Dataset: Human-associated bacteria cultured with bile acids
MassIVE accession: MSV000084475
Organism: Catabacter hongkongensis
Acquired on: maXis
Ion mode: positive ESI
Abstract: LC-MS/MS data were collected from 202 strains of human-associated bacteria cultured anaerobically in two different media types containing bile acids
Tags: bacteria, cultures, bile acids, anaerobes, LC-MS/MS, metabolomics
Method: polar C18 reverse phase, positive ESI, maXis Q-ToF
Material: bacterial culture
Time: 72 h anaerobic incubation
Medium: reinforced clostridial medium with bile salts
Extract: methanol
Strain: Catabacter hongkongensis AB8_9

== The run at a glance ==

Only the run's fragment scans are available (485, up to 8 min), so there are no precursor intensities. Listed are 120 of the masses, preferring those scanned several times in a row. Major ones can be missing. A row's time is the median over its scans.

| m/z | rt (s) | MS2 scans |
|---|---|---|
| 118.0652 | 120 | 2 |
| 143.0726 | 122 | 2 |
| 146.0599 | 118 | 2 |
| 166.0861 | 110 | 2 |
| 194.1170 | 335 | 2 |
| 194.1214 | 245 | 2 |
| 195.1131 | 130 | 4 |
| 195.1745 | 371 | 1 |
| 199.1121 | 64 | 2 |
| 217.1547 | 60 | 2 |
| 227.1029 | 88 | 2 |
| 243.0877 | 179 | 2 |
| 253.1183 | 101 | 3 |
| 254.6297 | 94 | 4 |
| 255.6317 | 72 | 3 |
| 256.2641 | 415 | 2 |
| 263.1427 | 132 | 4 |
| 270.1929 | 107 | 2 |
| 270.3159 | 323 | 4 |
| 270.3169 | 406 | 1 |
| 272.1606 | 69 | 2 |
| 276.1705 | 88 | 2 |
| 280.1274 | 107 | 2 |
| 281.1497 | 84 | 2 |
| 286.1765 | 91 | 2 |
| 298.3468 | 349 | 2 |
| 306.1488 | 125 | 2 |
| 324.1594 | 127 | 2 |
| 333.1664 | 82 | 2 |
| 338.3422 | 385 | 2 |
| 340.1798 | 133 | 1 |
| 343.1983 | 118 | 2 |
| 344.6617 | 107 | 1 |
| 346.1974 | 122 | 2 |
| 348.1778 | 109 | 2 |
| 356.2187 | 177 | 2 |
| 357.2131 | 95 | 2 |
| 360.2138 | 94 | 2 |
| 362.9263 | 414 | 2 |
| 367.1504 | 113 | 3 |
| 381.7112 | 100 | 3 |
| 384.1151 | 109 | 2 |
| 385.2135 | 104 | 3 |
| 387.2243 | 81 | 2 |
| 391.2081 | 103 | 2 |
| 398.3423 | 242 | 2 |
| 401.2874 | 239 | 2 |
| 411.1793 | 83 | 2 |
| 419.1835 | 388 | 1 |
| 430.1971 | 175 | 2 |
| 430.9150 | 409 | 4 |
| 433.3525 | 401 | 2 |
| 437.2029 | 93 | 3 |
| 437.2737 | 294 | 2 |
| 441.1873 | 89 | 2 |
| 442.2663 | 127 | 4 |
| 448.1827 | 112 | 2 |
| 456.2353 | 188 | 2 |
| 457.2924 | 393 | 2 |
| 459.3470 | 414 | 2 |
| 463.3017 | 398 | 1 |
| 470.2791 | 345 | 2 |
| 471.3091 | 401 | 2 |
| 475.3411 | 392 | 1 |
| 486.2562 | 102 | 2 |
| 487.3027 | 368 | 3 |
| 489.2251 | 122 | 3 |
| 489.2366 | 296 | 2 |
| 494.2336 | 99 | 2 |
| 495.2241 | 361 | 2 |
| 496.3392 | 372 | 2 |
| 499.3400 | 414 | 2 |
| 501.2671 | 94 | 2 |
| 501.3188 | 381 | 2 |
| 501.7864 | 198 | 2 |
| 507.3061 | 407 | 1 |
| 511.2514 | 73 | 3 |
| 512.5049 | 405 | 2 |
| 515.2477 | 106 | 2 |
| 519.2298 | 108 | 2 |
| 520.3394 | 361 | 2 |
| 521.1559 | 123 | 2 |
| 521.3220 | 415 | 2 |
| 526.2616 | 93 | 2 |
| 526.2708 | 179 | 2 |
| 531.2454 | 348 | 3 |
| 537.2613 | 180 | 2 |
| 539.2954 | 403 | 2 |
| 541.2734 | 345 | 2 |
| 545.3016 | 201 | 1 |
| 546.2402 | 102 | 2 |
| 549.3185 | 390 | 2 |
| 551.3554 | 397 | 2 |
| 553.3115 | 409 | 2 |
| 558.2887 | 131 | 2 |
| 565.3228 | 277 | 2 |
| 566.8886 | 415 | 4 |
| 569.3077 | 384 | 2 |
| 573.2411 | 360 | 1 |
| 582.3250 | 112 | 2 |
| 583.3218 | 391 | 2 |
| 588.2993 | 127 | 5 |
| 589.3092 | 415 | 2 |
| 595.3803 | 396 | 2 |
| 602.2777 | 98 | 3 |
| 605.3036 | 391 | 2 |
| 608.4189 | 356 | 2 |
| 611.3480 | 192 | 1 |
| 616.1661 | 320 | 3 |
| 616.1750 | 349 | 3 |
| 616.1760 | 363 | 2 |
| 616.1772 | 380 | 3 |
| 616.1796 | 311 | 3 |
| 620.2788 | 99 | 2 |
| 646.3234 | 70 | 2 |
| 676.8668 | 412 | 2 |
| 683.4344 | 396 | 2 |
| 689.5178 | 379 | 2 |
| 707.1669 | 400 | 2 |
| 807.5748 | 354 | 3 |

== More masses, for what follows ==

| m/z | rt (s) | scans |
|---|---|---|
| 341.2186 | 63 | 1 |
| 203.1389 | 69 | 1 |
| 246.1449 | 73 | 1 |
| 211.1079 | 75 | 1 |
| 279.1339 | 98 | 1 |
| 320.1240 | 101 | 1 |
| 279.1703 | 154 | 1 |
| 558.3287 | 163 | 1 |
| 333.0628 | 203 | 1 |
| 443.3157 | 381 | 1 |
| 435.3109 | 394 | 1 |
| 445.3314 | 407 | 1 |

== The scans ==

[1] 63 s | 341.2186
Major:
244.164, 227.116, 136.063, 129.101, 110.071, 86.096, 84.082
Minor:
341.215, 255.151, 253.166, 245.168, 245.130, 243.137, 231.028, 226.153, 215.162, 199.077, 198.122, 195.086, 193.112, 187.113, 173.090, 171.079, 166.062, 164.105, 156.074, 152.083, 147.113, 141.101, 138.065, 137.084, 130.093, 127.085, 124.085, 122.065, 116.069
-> [M+H]+ of C16H28N4O4; a weak lead is prolylprolyllysine, NCCCCC(NC(=O)C1CCCN1C(=O)C1CCCN1)C(=O)O or something close to it. This scan alone may not settle the call.
Candidates for C16H28N4O4 [M+H]+, with the chance of each: prolylprolyllysine, NCCCCC(NC(=O)C1CCCN1C(=O)C1CCCN1)C(=O)O (32%); other (68%)

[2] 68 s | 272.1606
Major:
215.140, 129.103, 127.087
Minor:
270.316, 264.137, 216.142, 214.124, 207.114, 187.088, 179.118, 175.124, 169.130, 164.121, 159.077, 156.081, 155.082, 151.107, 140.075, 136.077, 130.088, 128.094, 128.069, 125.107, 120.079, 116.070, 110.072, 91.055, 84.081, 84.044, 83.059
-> Peaks explained: 215.140 C10H19N2O3+, 127.087 C6H11N2O+. [M+H]+ of C12H21N3O4; a weak lead is Gly-Pro-Val, CC(C)C(NC(=O)C1CCCN1C(=O)CN)C(=O)O or something close to it.

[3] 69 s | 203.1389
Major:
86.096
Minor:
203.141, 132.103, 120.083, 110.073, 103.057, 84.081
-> Assigned product ions: 132.103 C6H14NO2+, 86.096 C5H12N+, 84.081 C5H10N+. [M+H]+ of C9H18N2O3; a weak lead is Ala-Leu, CC(C)CC(NC(=O)C(C)N)C(=O)O or something close to it. Class: Carboxylic acids and derivatives.

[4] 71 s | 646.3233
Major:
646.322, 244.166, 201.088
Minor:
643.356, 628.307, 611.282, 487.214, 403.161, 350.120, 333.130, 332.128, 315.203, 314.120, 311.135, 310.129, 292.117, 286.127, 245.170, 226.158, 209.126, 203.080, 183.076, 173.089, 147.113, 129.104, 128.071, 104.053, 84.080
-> Peaks explained: 315.203 C14H27N4O4+, 244.166 C11H22N3O3+, 104.053 C4H10NS+. [M+H]+ of C27H47N7O9S; a weak lead is CSCCC(NC(=O)C(C)NC(=O)C(N)CCC(=O)O)C(=O)NC(C)C(=O)N1CCCC1C(=O)NC(CCCCN)C(=O)O or something close to it. Class: Polypeptides.

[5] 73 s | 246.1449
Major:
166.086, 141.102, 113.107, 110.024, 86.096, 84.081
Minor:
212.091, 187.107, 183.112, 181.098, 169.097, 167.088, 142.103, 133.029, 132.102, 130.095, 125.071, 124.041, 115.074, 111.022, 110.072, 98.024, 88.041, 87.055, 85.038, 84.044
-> Assigned product ions: 166.086 C9H12NO2+, 141.102 C7H13N2O+, 113.107 C6H13N2+, 110.024 C5H4NO2+, 86.096 C5H12N+, 84.081 C5H10N+. [M+H]+ of C10H19N3O4; a weak lead is Asn-Leu, CC(C)CC(NC(=O)C(N)CC(N)=O)C(=O)O or something close to it. Class: Carboxylic acids and derivatives.

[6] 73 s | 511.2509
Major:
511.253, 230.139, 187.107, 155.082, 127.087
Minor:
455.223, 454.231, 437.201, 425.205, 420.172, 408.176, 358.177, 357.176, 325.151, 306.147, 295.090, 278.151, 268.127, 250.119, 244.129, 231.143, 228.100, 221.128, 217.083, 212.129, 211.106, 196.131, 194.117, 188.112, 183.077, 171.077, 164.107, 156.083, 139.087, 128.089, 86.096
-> Fragments: 357.176 C15H25N4O6+, 155.082 C7H11N2O2+, 127.087 C6H11N2O+. [M+H]+ of C22H34N6O8; a weak lead is CC(NC(=O)C1CCCN1C(=O)CNC(=O)C1CC(O)CN1C(=O)C1CCCN1C(=O)CN)C(=O)O or something close to it. Class: Polypeptides.

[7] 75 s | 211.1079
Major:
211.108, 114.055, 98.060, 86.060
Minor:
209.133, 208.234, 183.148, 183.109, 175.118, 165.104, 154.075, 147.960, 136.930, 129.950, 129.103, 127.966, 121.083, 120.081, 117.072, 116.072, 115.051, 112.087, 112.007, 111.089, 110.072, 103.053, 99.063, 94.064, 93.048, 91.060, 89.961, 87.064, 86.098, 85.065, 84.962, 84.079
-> Assigned ions: 129.103 C6H13N2O+, 120.081 C8H10N+, 114.055 C5H8NO2+, 98.060 C5H8NO+, 86.060 C4H8NO+. [M+H]+ of C10H14N2O3; a weak lead is Cyclic-Pro-hyp, O=C1C2CC(O)CN2C(=O)C2CCCN12 or something close to it. Class: Carboxylic acids and derivatives.

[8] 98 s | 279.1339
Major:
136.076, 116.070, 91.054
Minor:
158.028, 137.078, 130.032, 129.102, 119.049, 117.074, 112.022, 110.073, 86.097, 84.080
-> Peaks explained: 136.076 C8H10NO+, 119.049 C8H7O+, 116.070 C5H10NO2+, 91.054 C7H7+, 86.097 C5H12N+. Level 3: C14H18N2O4 | [M+H]+ | tyrosyl-proline or isomer | NC(Cc1ccc(O)cc1)C(=O)N1CCCC1C(=O)O. Class: Carboxylic acids and derivatives.

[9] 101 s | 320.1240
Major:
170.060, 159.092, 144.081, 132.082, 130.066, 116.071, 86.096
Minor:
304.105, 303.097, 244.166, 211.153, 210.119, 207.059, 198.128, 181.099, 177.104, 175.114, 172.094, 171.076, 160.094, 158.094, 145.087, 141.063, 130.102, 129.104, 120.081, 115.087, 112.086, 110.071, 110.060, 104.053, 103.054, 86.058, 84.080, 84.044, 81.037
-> Fragments: 159.092 C10H11N2+, 144.081 C10H10N+, 86.096 C5H12N+. Likely Tryptophyl-Aspartate, NC(Cc1c[nH]c2ccccc12)C(=O)NC(CC(=O)O)C(=O)O or a close isomer (C15H17N3O5, [M+H]+). Class: Carboxylic acids and derivatives.

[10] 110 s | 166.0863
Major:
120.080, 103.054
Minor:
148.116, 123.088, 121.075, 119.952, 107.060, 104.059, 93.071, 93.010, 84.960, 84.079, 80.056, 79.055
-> Likely Phenylalanine, NC(Cc1ccccc1)C(=O)O (C9H11NO2, [M+H]+). This scan alone may not settle the call.
Candidates for C9H11NO2 [M+H]+, with the chance of each: Phenylalanine, NC(Cc1ccccc1)C(=O)O (82%); other (18%)

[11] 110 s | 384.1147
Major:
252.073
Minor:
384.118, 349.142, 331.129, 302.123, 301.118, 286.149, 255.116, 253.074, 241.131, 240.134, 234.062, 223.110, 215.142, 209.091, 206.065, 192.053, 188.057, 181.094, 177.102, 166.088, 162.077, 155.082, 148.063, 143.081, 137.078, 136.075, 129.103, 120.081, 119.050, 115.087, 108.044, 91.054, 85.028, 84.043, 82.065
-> Fragment formulas: 234.062 C9H8N5O3+, 206.065 C7H12NO6+, 188.057 C8H6N5O+, 120.081 C8H10N+. Likely S-N6-succinyladenosine, O=C(O)CC(Nc1ncnc2c1ncn2C1OC(CO)C(O)C1O)C(=O)O (C14H17N5O8, [M+H]+). Class: Purine nucleosides.
Candidates for C14H17N5O8 [M+H]+, with the chance of each: S-N6-succinyladenosine, O=C(O)CC(Nc1ncnc2c1ncn2C1OC(CO)C(O)C1O)C(=O)O (87%); other (13%)

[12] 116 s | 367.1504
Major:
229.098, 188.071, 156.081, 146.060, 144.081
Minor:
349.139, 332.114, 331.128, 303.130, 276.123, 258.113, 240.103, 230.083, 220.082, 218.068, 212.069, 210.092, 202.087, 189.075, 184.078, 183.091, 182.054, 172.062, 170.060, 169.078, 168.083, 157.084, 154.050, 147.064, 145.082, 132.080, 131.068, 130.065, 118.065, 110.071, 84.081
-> Assigned product ions: 188.071 C11H10NO2+, 146.060 C9H8NO+, 144.081 C10H10N+. Neutral formula C17H22N2O7 ([M+H]+); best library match 1-beta-D-Glucopyranosyl-L-tryptophan, SMILES NC(Cc1cn(C2OC(CO)C(O)C(O)C2O)c2ccccc12)C(=O)O. Belongs to Nucleosides, nucleotides, and analogues / Nucleoside and nucleotide analogues.

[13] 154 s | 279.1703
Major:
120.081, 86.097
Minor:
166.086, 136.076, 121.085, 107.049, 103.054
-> Assigned ions: 136.076 C8H10NO+, 120.081 C8H10N+, 86.097 C5H12N+. Likely H-Ile-Phe, CCC(C)C(N)C(=O)NC(Cc1ccccc1)C(=O)O or a close isomer (C15H22N2O3, [M+H]+). Class: Carboxylic acids and derivatives.

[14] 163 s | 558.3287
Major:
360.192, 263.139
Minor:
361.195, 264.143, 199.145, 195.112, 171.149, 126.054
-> Fragment formulas: 360.192 C19H26N3O4+, 263.139 C14H19N2O3+. Likely CC(C)C(N)C(=O)NC(C(=O)N1CCCC1C(=O)N1CCCC1C(=O)NC(Cc1ccccc1)C(=O)O)C(C)C or a close isomer (C29H43N5O6, [M+H]+). Class: Polypeptides.

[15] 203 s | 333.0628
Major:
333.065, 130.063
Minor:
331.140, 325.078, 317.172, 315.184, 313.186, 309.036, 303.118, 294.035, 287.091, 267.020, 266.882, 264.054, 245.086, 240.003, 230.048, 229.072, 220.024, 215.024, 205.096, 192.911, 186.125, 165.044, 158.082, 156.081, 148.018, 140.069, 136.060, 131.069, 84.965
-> [M+Na]+ of C12H14N4O4S; best candidate, uncertain: Sulfadimethoxine, COc1cc(NS(=O)(=O)c2ccc(N)cc2)nc(OC)n1. Class: Benzene and substituted derivatives. Another ion of the same compound would help confirm this.

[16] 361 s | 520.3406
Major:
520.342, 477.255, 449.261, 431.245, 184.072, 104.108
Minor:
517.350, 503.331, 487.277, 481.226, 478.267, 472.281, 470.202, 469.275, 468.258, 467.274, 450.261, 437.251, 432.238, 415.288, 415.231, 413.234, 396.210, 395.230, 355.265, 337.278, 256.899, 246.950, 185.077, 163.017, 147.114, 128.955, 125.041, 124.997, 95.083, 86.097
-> Assigned ions: 450.261 C21H41NO7P+, 104.108 C5H14NO+. LPC 18:2, C26H50NO7P, [M+H]+; lysophosphatidylcholine by its class-specific fragments. The chain is known only by its carbons and double bonds.

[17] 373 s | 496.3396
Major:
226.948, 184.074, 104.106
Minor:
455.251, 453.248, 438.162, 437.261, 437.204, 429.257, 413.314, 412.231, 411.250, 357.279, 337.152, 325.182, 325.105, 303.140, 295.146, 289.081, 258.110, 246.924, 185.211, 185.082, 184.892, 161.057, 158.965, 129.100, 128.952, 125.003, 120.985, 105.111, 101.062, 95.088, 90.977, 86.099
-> Peaks explained: 184.074 C5H15NO4P+, 104.106 C5H14NO+. [M+H]+ of LPC 16:0, C24H50NO7P (rule-based lipid annotation).

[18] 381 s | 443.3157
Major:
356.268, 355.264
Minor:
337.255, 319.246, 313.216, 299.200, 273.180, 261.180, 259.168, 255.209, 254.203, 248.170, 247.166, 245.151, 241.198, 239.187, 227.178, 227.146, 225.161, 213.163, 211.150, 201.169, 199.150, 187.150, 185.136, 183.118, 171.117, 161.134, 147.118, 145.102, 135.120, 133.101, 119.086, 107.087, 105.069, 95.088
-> Assigned product ions: 355.264 C24H35O2+, 259.168 C17H23O2+, 255.209 C19H27+, 147.118 C11H15+, 145.102 C11H13+, 119.086 C9H11+. Likely CC(CCC(=O)OCC=CCO)C1CCC2C3C(O)CC4CC(O)CCC4(C)C3CC(O)C12C or a close isomer (C28H46O6, [M+H-2H2O]+). Class: Steroids and steroid derivatives.
Candidates for C28H46O6 [M+H-2H2O]+, with the chance of each: CC(CCC(=O)OCC=CCO)C1CCC2C3C(O)CC4CC(O)CCC4(C)C3CC(O)C12C (43%); CCCC(=O)OC1CCC2(C)C(C1)CC(O)C1C2CC(O)C2(C)C(C(C)CCC(=O)O)CCC12 (in silico) (5%); other (52%)

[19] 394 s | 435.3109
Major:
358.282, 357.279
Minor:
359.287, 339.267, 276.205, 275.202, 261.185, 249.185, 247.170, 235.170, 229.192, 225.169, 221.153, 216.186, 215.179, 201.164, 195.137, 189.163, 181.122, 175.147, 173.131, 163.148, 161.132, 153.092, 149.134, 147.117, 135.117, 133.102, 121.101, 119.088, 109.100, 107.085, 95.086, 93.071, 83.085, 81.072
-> Assigned product ions: 357.279 C24H37O2+, 247.170 C16H23O2+, 201.164 C15H21+. [M+H]+ of C26H42O5; a weak lead is CC(=O)OC1CCC2(C)C(CCC3C2CC(O)C2(C)C(C(C)CCC(=O)O)CCC32)C1 or something close to it. Class: Steroids and steroid derivatives.
Candidates for C26H42O5 [M+H]+, with the chance of each: CC(=O)OC1CCC2(C)C(CCC3C2CC(O)C2(C)C(C(C)CCC(=O)O)CCC32)C1 (9%); CC(=O)OC1CC2CC(O)CCC2(C)C2CCC3(C)C(C(C)CCC(=O)O)CCC3C12 (5%); other (86%)

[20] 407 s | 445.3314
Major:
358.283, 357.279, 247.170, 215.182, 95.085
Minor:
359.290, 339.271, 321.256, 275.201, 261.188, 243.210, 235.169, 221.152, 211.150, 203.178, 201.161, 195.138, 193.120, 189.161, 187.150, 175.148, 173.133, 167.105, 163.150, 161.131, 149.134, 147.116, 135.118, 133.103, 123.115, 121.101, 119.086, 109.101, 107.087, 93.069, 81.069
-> Fragments: 357.279 C24H37O2+, 247.170 C16H23O2+, 95.085 C7H11+. [M+H-H2O]+ of C28H46O5; best candidate, uncertain: CC(CCC(=O)OCC=CCO)C1CCC2C3CCC4CC(O)CCC4(C)C3CC(O)C12C. Class: Steroids and steroid derivatives.
Candidates for C28H46O5 [M+H-H2O]+, with the chance of each: CC(CCC(=O)OCC=CCO)C1CCC2C3CCC4CC(O)CCC4(C)C3CC(O)C12C (58%); CC(CCC(=O)OCC=CCO)C1CCC2C3C(O)CC4CC(O)CCC4(C)C3CCC12C (16%); other (26%)

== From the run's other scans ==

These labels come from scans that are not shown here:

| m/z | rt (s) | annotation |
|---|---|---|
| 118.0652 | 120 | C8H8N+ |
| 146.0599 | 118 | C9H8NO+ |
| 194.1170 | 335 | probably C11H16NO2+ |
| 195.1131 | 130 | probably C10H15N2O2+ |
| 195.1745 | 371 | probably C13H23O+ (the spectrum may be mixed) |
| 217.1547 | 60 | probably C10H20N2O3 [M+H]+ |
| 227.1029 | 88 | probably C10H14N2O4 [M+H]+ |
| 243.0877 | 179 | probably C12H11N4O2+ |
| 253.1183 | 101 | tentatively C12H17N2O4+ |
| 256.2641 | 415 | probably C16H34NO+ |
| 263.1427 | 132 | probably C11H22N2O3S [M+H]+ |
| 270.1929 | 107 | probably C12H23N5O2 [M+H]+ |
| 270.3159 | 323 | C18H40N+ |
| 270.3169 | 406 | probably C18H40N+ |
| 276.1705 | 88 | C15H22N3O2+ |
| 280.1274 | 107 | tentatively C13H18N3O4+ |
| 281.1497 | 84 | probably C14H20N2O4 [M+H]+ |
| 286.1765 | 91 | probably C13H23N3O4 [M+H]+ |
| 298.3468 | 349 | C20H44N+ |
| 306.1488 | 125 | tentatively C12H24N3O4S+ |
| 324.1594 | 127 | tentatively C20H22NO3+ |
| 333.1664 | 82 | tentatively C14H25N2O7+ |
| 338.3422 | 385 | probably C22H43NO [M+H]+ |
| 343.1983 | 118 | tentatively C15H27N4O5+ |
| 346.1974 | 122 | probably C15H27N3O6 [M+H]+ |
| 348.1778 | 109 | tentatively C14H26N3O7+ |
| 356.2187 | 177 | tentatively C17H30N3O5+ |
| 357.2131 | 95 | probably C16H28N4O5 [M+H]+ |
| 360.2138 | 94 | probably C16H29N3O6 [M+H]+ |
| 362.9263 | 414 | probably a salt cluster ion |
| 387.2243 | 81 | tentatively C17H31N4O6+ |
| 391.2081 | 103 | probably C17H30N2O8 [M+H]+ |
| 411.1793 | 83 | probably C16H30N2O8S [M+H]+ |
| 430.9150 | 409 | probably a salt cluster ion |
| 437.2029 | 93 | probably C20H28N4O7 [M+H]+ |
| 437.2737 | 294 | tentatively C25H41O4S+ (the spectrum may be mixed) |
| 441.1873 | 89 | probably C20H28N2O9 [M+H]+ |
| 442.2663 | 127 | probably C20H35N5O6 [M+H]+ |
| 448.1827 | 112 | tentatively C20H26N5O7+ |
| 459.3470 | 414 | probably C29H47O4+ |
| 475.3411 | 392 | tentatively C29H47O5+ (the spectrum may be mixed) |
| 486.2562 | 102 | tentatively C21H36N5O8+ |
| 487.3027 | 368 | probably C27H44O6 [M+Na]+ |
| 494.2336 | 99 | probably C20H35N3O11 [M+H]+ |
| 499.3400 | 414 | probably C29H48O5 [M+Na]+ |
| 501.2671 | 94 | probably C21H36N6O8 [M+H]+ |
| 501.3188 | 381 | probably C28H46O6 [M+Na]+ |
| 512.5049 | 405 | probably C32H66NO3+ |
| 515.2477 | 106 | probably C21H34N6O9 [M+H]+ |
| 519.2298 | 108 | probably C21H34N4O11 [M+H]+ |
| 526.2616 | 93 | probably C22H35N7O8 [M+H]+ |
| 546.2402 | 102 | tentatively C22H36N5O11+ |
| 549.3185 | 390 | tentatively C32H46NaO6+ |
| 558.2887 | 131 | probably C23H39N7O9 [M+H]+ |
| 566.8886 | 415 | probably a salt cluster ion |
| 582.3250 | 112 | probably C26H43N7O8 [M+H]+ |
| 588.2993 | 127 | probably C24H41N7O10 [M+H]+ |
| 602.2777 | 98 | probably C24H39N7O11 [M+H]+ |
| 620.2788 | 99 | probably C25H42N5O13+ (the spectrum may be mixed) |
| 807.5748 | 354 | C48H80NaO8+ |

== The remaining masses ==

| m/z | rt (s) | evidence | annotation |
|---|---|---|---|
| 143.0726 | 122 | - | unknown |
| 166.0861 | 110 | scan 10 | likely Phenylalanine, C9H11NO2 [M+H]+ |
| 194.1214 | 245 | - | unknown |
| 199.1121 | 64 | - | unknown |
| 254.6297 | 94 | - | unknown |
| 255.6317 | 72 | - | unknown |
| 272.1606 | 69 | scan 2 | tentatively Gly-Pro-Val or an isomer, C12H21N3O4 [M+H]+ |
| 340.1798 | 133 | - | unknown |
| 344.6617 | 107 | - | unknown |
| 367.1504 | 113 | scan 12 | putatively 1-beta-D-Glucopyranosyl-L-tryptophan, C17H22N2O7 [M+H]+ |
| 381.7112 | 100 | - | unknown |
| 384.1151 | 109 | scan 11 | likely S-N6-succinyladenosine, C14H17N5O8 [M+H]+ |
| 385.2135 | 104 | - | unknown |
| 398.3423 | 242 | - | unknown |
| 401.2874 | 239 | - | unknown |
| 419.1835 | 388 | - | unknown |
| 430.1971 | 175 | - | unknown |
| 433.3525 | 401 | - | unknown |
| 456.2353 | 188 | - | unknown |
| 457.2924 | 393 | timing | probably [M+Na]+ of the molecule that gives 435.3109 (C26H42O5) |
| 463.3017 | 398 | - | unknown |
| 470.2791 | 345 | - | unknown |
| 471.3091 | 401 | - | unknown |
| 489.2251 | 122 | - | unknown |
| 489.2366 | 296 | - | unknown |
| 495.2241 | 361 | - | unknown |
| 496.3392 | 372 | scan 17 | LPC 16:0, C24H50NO7P [M+H]+ |
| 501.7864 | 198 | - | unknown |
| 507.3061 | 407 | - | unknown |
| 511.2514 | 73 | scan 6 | tentatively CC(NC(=O)C1CCCN1C(=O)CNC(=O)C1CC(O)CN1C(=O)C1CCCN1C(=O)CN)C(=O)O or an isomer, C22H34N6O8 [M+H]+ |
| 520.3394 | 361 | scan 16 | LPC 18:2, C26H50NO7P [M+H]+ |
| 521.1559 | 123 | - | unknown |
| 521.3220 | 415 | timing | probably [M+2Na-H]+ of the molecule that gives 499.3400 (C29H48O5) |
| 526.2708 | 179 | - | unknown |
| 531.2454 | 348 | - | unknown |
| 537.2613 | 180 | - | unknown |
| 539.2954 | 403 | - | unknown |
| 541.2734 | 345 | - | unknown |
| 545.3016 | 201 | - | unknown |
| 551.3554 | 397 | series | likely an ethoxylated polymer, in a series with steps of C2H4O |
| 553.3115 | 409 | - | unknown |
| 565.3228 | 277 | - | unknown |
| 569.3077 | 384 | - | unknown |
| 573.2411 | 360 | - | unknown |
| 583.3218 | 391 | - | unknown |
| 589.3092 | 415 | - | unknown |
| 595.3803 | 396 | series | likely an ethoxylated polymer, in a series with steps of C2H4O |
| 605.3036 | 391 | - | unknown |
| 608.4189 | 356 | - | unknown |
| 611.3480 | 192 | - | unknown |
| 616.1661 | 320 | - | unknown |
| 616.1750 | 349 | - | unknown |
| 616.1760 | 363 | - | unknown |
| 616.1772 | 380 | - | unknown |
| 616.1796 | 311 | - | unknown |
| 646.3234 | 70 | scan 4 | tentatively CSCCC(NC(=O)C(C)NC(=O)C(N)CCC(=O)O)C(=O)NC(C)C(=O)N1CCCC1C(=O)NC(CCCCN)C(=O)O or an isomer, C27H47N7O9S [M+H]+ |
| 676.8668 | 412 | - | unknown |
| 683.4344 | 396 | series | likely an ethoxylated polymer, in a series with steps of C2H4O |
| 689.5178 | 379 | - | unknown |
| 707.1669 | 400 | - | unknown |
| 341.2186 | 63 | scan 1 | tentatively prolylprolyllysine or an isomer, C16H28N4O4 [M+H]+ |
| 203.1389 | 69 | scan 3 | tentatively Ala-Leu or an isomer, C9H18N2O3 [M+H]+ |
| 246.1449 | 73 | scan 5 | tentatively Asn-Leu or an isomer, C10H19N3O4 [M+H]+ |
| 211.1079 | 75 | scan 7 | tentatively Cyclic-Pro-hyp or an isomer, C10H14N2O3 [M+H]+ |
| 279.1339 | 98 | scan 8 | tentatively tyrosyl-proline or an isomer, C14H18N2O4 [M+H]+ |
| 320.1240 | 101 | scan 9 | likely Tryptophyl-Aspartate or an isomer, C15H17N3O5 [M+H]+ |
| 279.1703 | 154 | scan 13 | likely H-Ile-Phe or an isomer, C15H22N2O3 [M+H]+ |
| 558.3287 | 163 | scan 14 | likely CC(C)C(N)C(=O)NC(C(=O)N1CCCC1C(=O)N1CCCC1C(=O)NC(Cc1ccccc1)C(=O)O)C(C)C or an isomer, C29H43N5O6 [M+H]+ |
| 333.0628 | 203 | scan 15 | tentatively Sulfadimethoxine, C12H14N4O4S [M+Na]+, often an added standard |
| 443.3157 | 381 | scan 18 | likely CC(CCC(=O)OCC=CCO)C1CCC2C3C(O)CC4CC(O)CCC4(C)C3CC(O)C12C or an isomer, C28H46O6 [M+H-2H2O]+ |
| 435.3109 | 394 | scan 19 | tentatively CC(=O)OC1CCC2(C)C(CCC3C2CC(O)C2(C)C(C(C)CCC(=O)O)CCC32)C1 or an isomer, C26H42O5 [M+H]+ |
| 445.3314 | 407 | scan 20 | tentatively CC(CCC(=O)OCC=CCO)C1CCC2C3CCC4CC(O)CCC4(C)C3CC(O)C12C, C28H46O5 [M+H-H2O]+ |

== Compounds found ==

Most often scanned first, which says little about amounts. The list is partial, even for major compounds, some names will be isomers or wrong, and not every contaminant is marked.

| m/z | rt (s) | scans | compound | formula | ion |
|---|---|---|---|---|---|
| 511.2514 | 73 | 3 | tentatively CC(NC(=O)C1CCCN1C(=O)CNC(=O)C1CC(O)CN1C(=O)C1CCCN1C(=O)CN)C(=O)O or an isomer | C22H34N6O8 | [M+H]+ |
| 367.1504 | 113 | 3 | putatively 1-beta-D-Glucopyranosyl-L-tryptophan | C17H22N2O7 | [M+H]+ |
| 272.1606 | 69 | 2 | tentatively Gly-Pro-Val or an isomer | C12H21N3O4 | [M+H]+ |
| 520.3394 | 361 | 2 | LPC 18:2 | C26H50NO7P | [M+H]+ |
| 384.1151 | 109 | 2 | likely S-N6-succinyladenosine | C14H17N5O8 | [M+H]+ |
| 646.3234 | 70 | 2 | tentatively CSCCC(NC(=O)C(C)NC(=O)C(N)CCC(=O)O)C(=O)NC(C)C(=O)N1CCCC1C(=O)NC(CCCCN)C(=O)O or an isomer | C27H47N7O9S | [M+H]+ |
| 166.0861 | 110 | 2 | likely Phenylalanine | C9H11NO2 | [M+H]+ |
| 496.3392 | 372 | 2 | LPC 16:0 | C24H50NO7P | [M+H]+ |
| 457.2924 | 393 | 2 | tentatively CC(=O)OC1CCC2(C)C(CCC3C2CC(O)C2(C)C(C(C)CCC(=O)O)CCC32)C1 or an isomer | C26H42O5 | probably [M+Na]+ |
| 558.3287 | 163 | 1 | likely CC(C)C(N)C(=O)NC(C(=O)N1CCCC1C(=O)N1CCCC1C(=O)NC(Cc1ccccc1)C(=O)O)C(C)C or an isomer | C29H43N5O6 | [M+H]+ |
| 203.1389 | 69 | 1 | tentatively Ala-Leu or an isomer | C9H18N2O3 | [M+H]+ |
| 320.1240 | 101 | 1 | likely Tryptophyl-Aspartate or an isomer | C15H17N3O5 | [M+H]+ |
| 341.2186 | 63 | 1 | tentatively prolylprolyllysine or an isomer | C16H28N4O4 | [M+H]+ |
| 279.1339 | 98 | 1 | tentatively tyrosyl-proline or an isomer | C14H18N2O4 | [M+H]+ |
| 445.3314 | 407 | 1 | tentatively CC(CCC(=O)OCC=CCO)C1CCC2C3CCC4CC(O)CCC4(C)C3CC(O)C12C | C28H46O5 | [M+H-H2O]+ |
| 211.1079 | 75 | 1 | tentatively Cyclic-Pro-hyp or an isomer | C10H14N2O3 | [M+H]+ |
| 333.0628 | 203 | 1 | tentatively Sulfadimethoxine, often an added standard | C12H14N4O4S | [M+Na]+ |
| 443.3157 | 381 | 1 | likely CC(CCC(=O)OCC=CCO)C1CCC2C3C(O)CC4CC(O)CCC4(C)C3CC(O)C12C or an isomer | C28H46O6 | [M+H-2H2O]+ |
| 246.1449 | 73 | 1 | tentatively Asn-Leu or an isomer | C10H19N3O4 | [M+H]+ |
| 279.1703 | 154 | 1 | likely H-Ile-Phe or an isomer | C15H22N2O3 | [M+H]+ |